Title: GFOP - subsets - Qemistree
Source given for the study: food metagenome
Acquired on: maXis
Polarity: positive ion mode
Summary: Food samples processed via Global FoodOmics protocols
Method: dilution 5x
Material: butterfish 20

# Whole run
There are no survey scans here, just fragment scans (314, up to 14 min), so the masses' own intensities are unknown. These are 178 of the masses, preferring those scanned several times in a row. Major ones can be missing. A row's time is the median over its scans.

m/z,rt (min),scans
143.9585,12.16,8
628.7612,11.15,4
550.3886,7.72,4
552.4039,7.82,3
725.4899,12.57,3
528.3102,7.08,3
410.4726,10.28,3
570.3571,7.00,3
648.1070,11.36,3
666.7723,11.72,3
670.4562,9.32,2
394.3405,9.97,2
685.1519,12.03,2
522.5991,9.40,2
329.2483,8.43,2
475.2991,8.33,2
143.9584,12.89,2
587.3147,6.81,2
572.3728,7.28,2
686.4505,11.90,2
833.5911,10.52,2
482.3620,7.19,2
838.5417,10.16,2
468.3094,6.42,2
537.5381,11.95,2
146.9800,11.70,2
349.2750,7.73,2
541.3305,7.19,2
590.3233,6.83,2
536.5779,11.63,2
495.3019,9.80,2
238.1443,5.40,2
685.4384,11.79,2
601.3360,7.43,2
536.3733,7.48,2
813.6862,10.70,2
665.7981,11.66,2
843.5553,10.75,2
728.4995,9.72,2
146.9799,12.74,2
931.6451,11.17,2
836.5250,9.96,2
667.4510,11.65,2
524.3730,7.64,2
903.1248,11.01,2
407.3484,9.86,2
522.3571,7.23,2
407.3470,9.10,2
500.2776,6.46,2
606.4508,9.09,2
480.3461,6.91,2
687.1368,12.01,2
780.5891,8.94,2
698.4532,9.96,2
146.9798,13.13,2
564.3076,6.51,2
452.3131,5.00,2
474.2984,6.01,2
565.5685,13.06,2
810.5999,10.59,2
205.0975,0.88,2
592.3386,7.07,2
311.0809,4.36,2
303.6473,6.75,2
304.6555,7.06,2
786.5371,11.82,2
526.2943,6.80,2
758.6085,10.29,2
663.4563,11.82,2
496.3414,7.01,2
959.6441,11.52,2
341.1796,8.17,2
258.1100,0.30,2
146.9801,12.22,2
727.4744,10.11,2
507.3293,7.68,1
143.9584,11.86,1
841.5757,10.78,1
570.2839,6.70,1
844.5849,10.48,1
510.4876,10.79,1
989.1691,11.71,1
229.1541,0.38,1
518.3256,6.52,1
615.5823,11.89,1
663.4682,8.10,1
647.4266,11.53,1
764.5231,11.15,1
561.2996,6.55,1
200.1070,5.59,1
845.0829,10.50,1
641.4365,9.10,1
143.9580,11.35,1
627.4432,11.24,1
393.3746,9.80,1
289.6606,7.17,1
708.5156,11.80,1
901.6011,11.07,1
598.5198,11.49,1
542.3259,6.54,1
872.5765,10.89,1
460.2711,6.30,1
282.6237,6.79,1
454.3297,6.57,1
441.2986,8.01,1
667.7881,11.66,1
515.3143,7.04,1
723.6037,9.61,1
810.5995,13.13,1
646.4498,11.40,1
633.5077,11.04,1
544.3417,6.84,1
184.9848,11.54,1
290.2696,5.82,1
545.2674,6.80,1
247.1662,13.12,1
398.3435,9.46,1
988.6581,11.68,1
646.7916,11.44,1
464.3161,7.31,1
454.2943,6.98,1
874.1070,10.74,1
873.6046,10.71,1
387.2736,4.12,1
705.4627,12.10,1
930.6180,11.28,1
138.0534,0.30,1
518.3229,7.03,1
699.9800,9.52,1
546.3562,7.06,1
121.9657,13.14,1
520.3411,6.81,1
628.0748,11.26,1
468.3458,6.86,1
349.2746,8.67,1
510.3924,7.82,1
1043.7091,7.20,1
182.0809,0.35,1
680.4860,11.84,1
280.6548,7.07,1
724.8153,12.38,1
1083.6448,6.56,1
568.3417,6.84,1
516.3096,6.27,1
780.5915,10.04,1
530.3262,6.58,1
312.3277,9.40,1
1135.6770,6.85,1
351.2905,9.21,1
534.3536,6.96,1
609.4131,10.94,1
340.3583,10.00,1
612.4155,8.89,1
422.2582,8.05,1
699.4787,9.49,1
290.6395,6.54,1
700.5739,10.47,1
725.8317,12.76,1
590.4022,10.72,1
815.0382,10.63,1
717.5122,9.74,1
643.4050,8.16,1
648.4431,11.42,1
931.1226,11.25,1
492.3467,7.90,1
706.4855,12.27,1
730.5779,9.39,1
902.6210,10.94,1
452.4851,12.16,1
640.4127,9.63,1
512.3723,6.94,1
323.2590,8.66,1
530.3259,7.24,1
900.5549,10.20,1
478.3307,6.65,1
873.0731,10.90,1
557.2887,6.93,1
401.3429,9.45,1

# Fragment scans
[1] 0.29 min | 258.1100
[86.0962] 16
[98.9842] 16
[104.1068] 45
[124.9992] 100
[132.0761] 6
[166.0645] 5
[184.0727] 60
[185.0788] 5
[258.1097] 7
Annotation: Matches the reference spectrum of Glycero-3-phosphocholine. Formula C8H20NO6P, ion [M+H]+, structure C[N+](C)(C)CCOP(=O)([O-])OCC(O)CO. Could also be LPE O-3:0 (CCCOCC(O)COP(=O)(O)OCCN).
Annotated peaks: 86.0962: C5H12N+; 98.9842: H4O4P+; 104.1068: C5H14NO+; 124.9992: C2H6O4P+; 258.1097: C8H21NO6P+ (precursor)

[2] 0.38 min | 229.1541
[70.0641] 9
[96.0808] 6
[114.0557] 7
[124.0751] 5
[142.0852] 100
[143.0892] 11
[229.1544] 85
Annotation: [M]+ of C11H21N2O3; best candidate, uncertain: Tmap, CC(C(=O)N1CCCC1C(=O)[O-])[N+](C)(C)C.
Chance of each structure: Tmap, CC(C(=O)N1CCCC1C(=O)[O-])[N+](C)(C)C as [M]+, p=0.68; C[N+](C)(C)CCC(=O)N1CCCC1C(=O)O as [M]+ (in silico), p=0.03; something else, p=0.29
Annotated peaks: 70.0641: C4H8N+; 96.0808: C6H10N+; 114.0557: C5H8NO2+; 124.0751: C7H10NO+; 142.0852: C7H12NO2+ (loss of C4H9NO); 229.1544: C11H21N2O3+ (precursor)

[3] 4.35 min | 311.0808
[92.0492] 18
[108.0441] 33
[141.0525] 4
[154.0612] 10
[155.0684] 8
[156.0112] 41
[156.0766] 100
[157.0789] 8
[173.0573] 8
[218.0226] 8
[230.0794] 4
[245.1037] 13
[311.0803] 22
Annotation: [M+H]+ of C12H14N4O4S, probably Sulfadimethoxine, COc1cc(NS(=O)(=O)c2ccc(N)cc2)nc(OC)n1.
Chance of each structure for C12H14N4O4S [M+H]+: Sulfadimethoxine, COc1cc(NS(=O)(=O)c2ccc(N)cc2)nc(OC)n1, p=0.79; sulphamoprine, COc1cc(OC)nc(NS(=O)(=O)c2ccc(N)cc2)n1, p=0.09; Sulfadoxine, COc1ncnc(NS(=O)(=O)c2ccc(N)cc2)c1OC, p=0.05; something else, p=0.07
Annotated peaks: 92.0492: C6H6N+; 108.0441: C6H6NO+; 154.0612: C6H8N3O2+; 156.0112: C6H6NO2S+; 156.0766: C6H10N3O2+; 218.0226: C6H8N3O4S+ (loss of C6H7N); 245.1037: C12H13N4O2+ (loss of H2O2S); 311.0803: C12H15N4O4S+ (precursor)

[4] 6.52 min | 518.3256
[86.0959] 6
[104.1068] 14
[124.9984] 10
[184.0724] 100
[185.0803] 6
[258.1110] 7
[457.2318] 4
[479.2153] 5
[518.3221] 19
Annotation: Level 3: LPC 18:3 | C26H48NO7P | [M+H]+.
Annotated peaks: 86.0959: C5H12N+; 104.1068: C5H14NO+; 185.0803: C9H13O4+; 518.3221: C26H49NO7P+ (precursor)

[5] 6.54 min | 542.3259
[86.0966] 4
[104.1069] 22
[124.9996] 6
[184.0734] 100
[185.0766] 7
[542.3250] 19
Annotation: Fragments are those of a lysophosphatidylcholine. Mass fits LPC 20:5, C28H48NO7P, as [M+H]+.
Annotated peaks: 86.0966: C5H12N+; 104.1069: C5H14NO+; 124.9996: C2H6O4P+; 542.3250: C28H49NO7P+ (precursor)

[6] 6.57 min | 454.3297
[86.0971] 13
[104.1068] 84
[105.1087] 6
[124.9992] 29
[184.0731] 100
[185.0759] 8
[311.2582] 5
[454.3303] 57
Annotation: Likely the lipid LPC O-14:0 (C22H48NO6P, [M+H]+).
Annotated peaks: 86.0971: C5H12N+; 104.1068: C5H14NO+; 124.9992: C2H6O4P+; 311.2582: C19H35O3+; 454.3303: C22H49NO6P+ (precursor)

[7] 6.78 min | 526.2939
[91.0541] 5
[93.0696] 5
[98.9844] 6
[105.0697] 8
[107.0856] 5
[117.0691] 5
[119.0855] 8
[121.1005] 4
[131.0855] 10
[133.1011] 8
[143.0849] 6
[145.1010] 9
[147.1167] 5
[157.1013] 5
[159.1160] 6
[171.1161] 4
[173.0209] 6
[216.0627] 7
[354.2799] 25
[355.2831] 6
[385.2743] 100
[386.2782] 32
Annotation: lysophosphatidylethanolamine; LPE 22:6; C27H44NO7P; [M+H]+.
Annotated peaks: 91.0541: C7H7+; 93.0696: C7H9+; 98.9844: H4O4P+; 105.0697: C8H9+; 107.0856: C8H11+; 117.0691: C9H9+; 119.0855: C9H11+; 121.1005: C9H13+; 131.0855: C10H11+; 133.1011: C10H13+; 143.0849: C11H11+; 145.1010: C11H13+; 147.1167: C11H15+; 157.1013: C12H13+; 159.1160: C12H15+; 171.1161: C13H15+; 173.0209: C3H10O6P+; 216.0627: C5H15NO6P+; 354.2799: C24H36NO+; 385.2743: C25H37O3+

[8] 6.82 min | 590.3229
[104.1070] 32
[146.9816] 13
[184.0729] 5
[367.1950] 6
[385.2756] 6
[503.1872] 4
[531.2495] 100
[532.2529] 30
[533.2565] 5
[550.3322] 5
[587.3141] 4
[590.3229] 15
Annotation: Tentatively the lipid LPC 22:6 (C30H50NO7P, [M+Na]+).
Annotated peaks: 104.1070: C5H14NO+; 146.9816: C2H5NaO4P+; 531.2495: C27H41NaO7P+ (loss of C3H9N)

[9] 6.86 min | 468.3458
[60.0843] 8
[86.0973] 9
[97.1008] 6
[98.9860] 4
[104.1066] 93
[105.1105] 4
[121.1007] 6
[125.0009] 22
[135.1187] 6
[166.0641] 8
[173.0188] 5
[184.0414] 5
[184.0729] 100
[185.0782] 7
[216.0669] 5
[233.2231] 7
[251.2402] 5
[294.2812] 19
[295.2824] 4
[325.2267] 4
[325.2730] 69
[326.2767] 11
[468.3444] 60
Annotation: Likely the lipid LPC O-15:0 (C23H50NO6P, [M+H]+).
Annotated peaks: 86.0973: C5H12N+; 97.1008: C7H13+; 104.1066: C5H14NO+; 121.1007: C9H13+; 325.2730: C20H37O3+; 468.3444: C23H51NO6P+ (precursor)

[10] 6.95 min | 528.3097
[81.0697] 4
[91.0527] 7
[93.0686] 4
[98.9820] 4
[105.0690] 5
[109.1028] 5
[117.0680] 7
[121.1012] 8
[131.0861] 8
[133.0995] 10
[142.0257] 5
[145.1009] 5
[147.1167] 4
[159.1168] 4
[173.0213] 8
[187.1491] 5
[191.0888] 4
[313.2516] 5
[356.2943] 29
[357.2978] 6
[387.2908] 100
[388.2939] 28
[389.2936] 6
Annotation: lysophosphatidylethanolamine; LPE 22:5; C27H46NO7P; [M+H]+.
Annotated peaks: 81.0697: C6H9+; 105.0690: C8H9+; 121.1012: C9H13+; 131.0861: C10H11+; 142.0257: C2H9NO4P+; 145.1009: C11H13+; 147.1167: C11H15+; 159.1168: C12H15+; 173.0213: C3H10O6P+; 187.1491: C14H19+; 313.2516: C22H33O+; 356.2943: C24H38NO+; 387.2908: C25H39O3+

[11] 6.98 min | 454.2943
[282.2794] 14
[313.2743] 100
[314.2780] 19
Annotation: Level 3: LPE 16:0 | C21H44NO7P | [M+H]+.
Annotated peaks: 282.2794: C18H36NO+; 313.2743: C19H37O3+

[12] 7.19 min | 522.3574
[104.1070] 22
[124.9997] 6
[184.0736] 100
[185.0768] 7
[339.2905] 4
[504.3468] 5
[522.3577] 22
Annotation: [M+H]+ of LPC 18:1, C26H52NO7P (rule-based lipid annotation).
Annotated peaks: 104.1070: C5H14NO+; 124.9997: C2H6O4P+; 339.2905: C21H39O3+; 504.3468: C26H51NO6P+ (loss of H2O); 522.3577: C26H53NO7P+ (precursor)

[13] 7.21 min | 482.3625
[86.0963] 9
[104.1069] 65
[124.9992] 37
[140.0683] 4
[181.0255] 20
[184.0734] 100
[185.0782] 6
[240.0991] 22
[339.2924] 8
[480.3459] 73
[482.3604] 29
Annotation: C24H52NO6P, [M+H]+: LPC O-16:0 or an isomer (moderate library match).
Annotated peaks: 104.1069: C5H14NO+; 124.9992: C2H6O4P+; 181.0255: C5H10O5P+; 240.0991: C8H19NO5P+; 482.3604: C24H53NO6P+ (precursor)

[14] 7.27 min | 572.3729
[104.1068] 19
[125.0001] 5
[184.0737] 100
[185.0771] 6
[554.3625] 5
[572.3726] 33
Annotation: LPC 22:4, C30H54NO7P, [M+H]+; lysophosphatidylcholine by its class-specific fragments.
Annotated peaks: 104.1068: C5H14NO+; 125.0001: C2H6O4P+; 554.3625: C30H53NO6P+ (loss of H2O); 572.3726: C30H55NO7P+ (precursor)

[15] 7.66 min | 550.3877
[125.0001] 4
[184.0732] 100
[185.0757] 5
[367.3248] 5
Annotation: Lipid LPC 20:1 (C28H56NO7P, [M+H]+); chains and positions are not fixed.
Annotated peaks: 125.0001: C2H6O4P+

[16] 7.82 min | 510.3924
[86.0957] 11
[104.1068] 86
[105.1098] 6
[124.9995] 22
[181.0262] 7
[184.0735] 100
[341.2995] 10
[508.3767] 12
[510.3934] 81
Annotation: Likely the lipid LPC O-18:0 (C26H56NO6P, [M+H]+).
Annotated peaks: 86.0957: C5H12N+; 104.1068: C5H14NO+; 124.9995: C2H6O4P+; 181.0262: C5H10O5P+; 510.3934: C26H57NO6P+ (precursor)

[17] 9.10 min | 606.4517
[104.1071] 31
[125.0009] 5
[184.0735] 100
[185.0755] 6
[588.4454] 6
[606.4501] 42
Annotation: Lipid: LPC 24:1 (C32H64NO7P, [M+H]+).
Annotated peaks: 104.1071: C5H14NO+; 606.4501: C32H65NO7P+ (precursor)

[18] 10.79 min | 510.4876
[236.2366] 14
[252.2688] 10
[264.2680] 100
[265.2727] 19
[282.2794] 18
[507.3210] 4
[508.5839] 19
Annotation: Level 3: Cer 18:1;O2/14:0 | C32H63NO3 | [M+H]+.
Annotated peaks: 236.2366: C16H30N+; 252.2688: C17H34N+; 264.2680: C18H34N+; 282.2794: C18H36NO+

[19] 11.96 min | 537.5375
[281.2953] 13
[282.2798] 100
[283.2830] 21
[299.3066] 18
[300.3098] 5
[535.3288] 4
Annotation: Tentatively N-[2-(hexadecanoylamino)ethyl]hexadecanamide, CCCCCCCCCCCCCCCC(=O)NCCNC(=O)CCCCCCCCCCCCCCC or a related isomer (C34H68N2O2, [M+H]+). Likely class: Fatty Acyls.
Annotated peaks: 281.2953: C18H37N2+; 282.2798: C18H36NO+; 299.3066: C18H39N2O+

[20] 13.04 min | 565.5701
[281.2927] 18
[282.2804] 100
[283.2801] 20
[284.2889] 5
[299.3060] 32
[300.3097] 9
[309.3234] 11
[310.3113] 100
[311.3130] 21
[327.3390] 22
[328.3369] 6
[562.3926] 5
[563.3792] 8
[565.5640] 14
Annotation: Tentatively N-[2-(hexadecanoylamino)ethyl]octadecanamide, CCCCCCCCCCCCCCCCCC(=O)NCCNC(=O)CCCCCCCCCCCCCCC or a related isomer (C36H72N2O2, [M+H]+). A better scan would help confirm this.
Annotated peaks: 282.2804: C18H36NO+; 299.3060: C18H39N2O+; 310.3113: C20H40NO+; 565.5640: C36H73N2O2+ (precursor)

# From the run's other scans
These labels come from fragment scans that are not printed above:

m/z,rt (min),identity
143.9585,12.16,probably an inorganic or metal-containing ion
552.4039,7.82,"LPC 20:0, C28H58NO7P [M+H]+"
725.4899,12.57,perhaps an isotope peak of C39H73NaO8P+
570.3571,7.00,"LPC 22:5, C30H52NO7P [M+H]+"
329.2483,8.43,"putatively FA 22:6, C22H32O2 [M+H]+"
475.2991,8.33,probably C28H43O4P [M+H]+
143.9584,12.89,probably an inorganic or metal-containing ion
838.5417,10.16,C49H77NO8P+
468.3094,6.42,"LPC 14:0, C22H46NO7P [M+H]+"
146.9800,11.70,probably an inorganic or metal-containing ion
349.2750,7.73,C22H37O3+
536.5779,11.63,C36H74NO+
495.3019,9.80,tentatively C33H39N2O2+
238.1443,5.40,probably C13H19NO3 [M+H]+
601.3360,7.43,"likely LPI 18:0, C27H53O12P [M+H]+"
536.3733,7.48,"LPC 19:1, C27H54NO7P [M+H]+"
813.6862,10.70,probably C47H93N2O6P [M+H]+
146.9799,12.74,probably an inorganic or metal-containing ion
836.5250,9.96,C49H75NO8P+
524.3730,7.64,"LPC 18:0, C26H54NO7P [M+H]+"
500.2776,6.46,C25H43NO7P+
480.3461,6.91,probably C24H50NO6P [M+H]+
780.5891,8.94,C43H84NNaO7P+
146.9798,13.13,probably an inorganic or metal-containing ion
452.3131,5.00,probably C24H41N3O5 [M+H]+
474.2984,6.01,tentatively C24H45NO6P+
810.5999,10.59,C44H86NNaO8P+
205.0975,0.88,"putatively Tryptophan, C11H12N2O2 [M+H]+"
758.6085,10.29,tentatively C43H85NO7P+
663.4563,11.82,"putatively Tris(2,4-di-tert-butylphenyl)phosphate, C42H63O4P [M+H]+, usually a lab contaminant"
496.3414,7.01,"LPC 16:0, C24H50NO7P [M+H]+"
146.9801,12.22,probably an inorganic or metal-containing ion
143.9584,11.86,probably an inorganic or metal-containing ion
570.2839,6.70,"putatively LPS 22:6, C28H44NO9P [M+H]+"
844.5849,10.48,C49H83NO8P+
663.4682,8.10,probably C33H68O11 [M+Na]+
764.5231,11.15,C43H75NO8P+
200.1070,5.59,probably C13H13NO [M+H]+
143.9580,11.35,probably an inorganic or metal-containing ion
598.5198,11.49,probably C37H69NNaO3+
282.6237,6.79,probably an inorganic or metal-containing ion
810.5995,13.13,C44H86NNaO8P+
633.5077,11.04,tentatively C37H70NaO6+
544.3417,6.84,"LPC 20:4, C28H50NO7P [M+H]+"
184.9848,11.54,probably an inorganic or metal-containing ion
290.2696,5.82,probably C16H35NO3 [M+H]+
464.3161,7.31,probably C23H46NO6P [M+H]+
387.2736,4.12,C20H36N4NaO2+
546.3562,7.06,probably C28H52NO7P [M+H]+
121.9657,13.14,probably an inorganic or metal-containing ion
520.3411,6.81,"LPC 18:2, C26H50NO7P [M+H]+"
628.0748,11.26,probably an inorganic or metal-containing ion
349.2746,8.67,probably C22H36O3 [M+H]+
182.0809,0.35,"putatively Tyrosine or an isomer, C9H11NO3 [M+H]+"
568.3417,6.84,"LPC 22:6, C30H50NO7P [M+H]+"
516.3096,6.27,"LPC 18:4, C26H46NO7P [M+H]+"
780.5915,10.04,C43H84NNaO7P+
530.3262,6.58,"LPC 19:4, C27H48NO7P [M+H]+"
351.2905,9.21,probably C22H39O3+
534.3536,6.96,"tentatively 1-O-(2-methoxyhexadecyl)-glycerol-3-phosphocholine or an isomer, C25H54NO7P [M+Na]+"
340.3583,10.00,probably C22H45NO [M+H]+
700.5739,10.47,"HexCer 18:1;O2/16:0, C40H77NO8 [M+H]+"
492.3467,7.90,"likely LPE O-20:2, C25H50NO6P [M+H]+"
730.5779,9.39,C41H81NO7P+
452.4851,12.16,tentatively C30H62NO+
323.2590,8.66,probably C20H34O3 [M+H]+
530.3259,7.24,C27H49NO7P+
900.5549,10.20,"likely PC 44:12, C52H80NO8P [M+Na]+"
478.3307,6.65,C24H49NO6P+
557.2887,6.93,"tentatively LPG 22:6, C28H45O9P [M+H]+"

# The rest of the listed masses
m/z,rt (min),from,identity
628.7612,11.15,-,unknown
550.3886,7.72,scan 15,"LPC 20:1, C28H56NO7P [M+H]+"
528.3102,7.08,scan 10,"LPE 22:5, C27H46NO7P [M+H]+"
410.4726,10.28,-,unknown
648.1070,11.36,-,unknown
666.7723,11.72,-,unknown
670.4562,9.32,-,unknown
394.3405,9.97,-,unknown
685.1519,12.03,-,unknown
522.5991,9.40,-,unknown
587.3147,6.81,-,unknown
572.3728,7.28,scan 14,"LPC 22:4, C30H54NO7P [M+H]+"
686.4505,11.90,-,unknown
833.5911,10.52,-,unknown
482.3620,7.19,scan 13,"tentatively LPC O-16:0 or an isomer, C24H52NO6P [M+H]+"
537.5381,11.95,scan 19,"tentatively N-[2-(hexadecanoylamino)ethyl]hexadecanamide or an isomer, C34H68N2O2 [M+H]+, usually a lab contaminant"
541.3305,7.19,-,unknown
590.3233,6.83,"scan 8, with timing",probably [M+Na]+ of the molecule that gives 568.3417 (LPC 22:6)
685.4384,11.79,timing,"probably [M+Na]+ of the molecule that gives 663.4563 (putatively Tris(2,4-di-tert-butylphenyl)phosphate), usually a lab contaminant"
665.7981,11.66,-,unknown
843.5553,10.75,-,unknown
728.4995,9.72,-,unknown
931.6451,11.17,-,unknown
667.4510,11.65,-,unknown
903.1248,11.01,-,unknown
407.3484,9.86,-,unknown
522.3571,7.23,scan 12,"LPC 18:1, C26H52NO7P [M+H]+"
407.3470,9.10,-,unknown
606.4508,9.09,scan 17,"LPC 24:1, C32H64NO7P [M+H]+"
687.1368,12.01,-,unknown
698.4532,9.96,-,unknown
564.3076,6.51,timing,probably [M+Na]+ of the molecule that gives 542.3259 (LPC 20:5)
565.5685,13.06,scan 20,"tentatively N-[2-(hexadecanoylamino)ethyl]octadecanamide or an isomer, C36H72N2O2 [M+H]+, usually a lab contaminant"
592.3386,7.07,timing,probably [M+Na]+ of the molecule that gives 570.3571 (LPC 22:5)
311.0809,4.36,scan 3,"likely Sulfadimethoxine, C12H14N4O4S [M+H]+, often an added standard"
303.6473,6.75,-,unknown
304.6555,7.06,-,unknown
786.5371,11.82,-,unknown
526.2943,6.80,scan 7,"LPE 22:6, C27H44NO7P [M+H]+"
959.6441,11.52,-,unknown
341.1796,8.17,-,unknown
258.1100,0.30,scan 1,"putatively Glycero-3-phosphocholine or an isomer, C8H20NO6P [M+H]+"
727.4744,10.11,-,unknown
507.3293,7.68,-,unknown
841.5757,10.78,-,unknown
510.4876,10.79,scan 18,"Cer 18:1;O2/14:0, C32H63NO3 [M+H]+"
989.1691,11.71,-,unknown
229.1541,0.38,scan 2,"tentatively Tmap, C11H21N2O3 [M]+"
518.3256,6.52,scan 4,"LPC 18:3, C26H48NO7P [M+H]+"
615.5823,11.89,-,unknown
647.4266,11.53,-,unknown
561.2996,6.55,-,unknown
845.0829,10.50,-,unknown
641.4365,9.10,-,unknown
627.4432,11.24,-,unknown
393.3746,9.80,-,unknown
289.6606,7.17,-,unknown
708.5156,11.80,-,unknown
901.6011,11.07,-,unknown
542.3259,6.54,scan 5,"LPC 20:5, C28H48NO7P [M+H]+"
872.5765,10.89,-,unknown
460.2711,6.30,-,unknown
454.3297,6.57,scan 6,"likely LPC O-14:0, C22H48NO6P [M+H]+"
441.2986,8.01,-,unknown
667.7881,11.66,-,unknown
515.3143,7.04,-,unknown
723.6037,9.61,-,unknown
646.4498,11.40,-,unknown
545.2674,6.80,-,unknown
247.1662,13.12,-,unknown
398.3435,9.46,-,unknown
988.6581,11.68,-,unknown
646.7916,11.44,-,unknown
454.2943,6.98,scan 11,"LPE 16:0, C21H44NO7P [M+H]+"
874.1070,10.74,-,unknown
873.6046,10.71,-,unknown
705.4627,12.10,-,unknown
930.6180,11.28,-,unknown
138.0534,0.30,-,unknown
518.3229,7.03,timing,probably [M+Na]+ of the molecule that gives 496.3414 (LPC 16:0)
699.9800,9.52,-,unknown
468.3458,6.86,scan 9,"likely LPC O-15:0, C23H50NO6P [M+H]+"
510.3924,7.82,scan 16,"likely LPC O-18:0, C26H56NO6P [M+H]+"
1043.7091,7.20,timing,probably [2M+H]+ of the molecule that gives 522.3571 (LPC 18:1)
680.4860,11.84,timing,"probably [M+NH4]+ of the molecule that gives 663.4563 (putatively Tris(2,4-di-tert-butylphenyl)phosphate), usually a lab contaminant"
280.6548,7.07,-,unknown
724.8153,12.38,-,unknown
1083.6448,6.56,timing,probably [2M+H]+ of the molecule that gives 542.3259 (LPC 20:5)
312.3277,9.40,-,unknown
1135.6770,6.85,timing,probably [2M+H]+ of the molecule that gives 568.3417 (LPC 22:6)
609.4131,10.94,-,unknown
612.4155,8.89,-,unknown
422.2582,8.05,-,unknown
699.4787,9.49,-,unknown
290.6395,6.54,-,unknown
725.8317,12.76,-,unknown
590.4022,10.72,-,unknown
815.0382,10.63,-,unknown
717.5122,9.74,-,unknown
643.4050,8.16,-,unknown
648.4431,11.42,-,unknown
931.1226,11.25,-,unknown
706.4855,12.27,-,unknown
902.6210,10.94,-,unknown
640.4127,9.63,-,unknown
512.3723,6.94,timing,probably [M+H]+ of the molecule that gives 534.3536 (C25H54NO7P)
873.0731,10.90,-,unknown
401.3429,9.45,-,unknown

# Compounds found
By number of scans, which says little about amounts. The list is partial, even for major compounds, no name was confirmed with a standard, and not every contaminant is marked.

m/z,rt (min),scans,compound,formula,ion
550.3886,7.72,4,LPC 20:1,C28H56NO7P,[M+H]+
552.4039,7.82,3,LPC 20:0,C28H58NO7P,[M+H]+
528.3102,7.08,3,LPE 22:5,C27H46NO7P,[M+H]+
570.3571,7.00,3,LPC 22:5,C30H52NO7P,[M+H]+
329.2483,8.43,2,putatively FA 22:6,C22H32O2,[M+H]+
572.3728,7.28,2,LPC 22:4,C30H54NO7P,[M+H]+
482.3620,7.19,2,tentatively LPC O-16:0 or an isomer,C24H52NO6P,[M+H]+
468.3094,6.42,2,LPC 14:0,C22H46NO7P,[M+H]+
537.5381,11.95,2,"tentatively N-[2-(hexadecanoylamino)ethyl]hexadecanamide or an isomer, usually a lab contaminant",C34H68N2O2,[M+H]+
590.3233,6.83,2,LPC 22:6,C30H50NO7P,probably [M+Na]+
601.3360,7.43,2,likely LPI 18:0,C27H53O12P,[M+H]+
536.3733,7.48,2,LPC 19:1,C27H54NO7P,[M+H]+
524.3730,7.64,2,LPC 18:0,C26H54NO7P,[M+H]+
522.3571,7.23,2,LPC 18:1,C26H52NO7P,[M+H]+
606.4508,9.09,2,LPC 24:1,C32H64NO7P,[M+H]+
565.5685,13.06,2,"tentatively N-[2-(hexadecanoylamino)ethyl]octadecanamide or an isomer, usually a lab contaminant",C36H72N2O2,[M+H]+
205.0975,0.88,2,putatively Tryptophan,C11H12N2O2,[M+H]+
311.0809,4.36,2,"likely Sulfadimethoxine, often an added standard",C12H14N4O4S,[M+H]+
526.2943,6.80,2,LPE 22:6,C27H44NO7P,[M+H]+
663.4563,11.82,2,"putatively Tris(2,4-di-tert-butylphenyl)phosphate, usually a lab contaminant",C42H63O4P,[M+H]+
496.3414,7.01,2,LPC 16:0,C24H50NO7P,[M+H]+
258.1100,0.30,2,putatively Glycero-3-phosphocholine or an isomer,C8H20NO6P,[M+H]+
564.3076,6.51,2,LPC 20:5,C28H48NO7P,probably [M+Na]+
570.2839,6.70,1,putatively LPS 22:6,C28H44NO9P,[M+H]+
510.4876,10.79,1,Cer 18:1;O2/14:0,C32H63NO3,[M+H]+
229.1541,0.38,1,tentatively Tmap,C11H21N2O3,[M]+
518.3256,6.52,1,LPC 18:3,C26H48NO7P,[M+H]+
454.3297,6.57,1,likely LPC O-14:0,C22H48NO6P,[M+H]+
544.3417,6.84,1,LPC 20:4,C28H50NO7P,[M+H]+
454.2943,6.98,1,LPE 16:0,C21H44NO7P,[M+H]+
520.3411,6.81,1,LPC 18:2,C26H50NO7P,[M+H]+
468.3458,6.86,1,likely LPC O-15:0,C23H50NO6P,[M+H]+
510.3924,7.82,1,likely LPC O-18:0,C26H56NO6P,[M+H]+
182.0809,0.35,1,putatively Tyrosine or an isomer,C9H11NO3,[M+H]+
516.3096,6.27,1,LPC 18:4,C26H46NO7P,[M+H]+
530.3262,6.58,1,LPC 19:4,C27H48NO7P,[M+H]+
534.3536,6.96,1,tentatively 1-O-(2-methoxyhexadecyl)-glycerol-3-phosphocholine or an isomer,C25H54NO7P,[M+Na]+
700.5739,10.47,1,HexCer 18:1;O2/16:0,C40H77NO8,[M+H]+
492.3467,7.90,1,likely LPE O-20:2,C25H50NO6P,[M+H]+
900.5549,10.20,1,likely PC 44:12,C52H80NO8P,[M+Na]+
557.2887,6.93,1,tentatively LPG 22:6,C28H45O9P,[M+H]+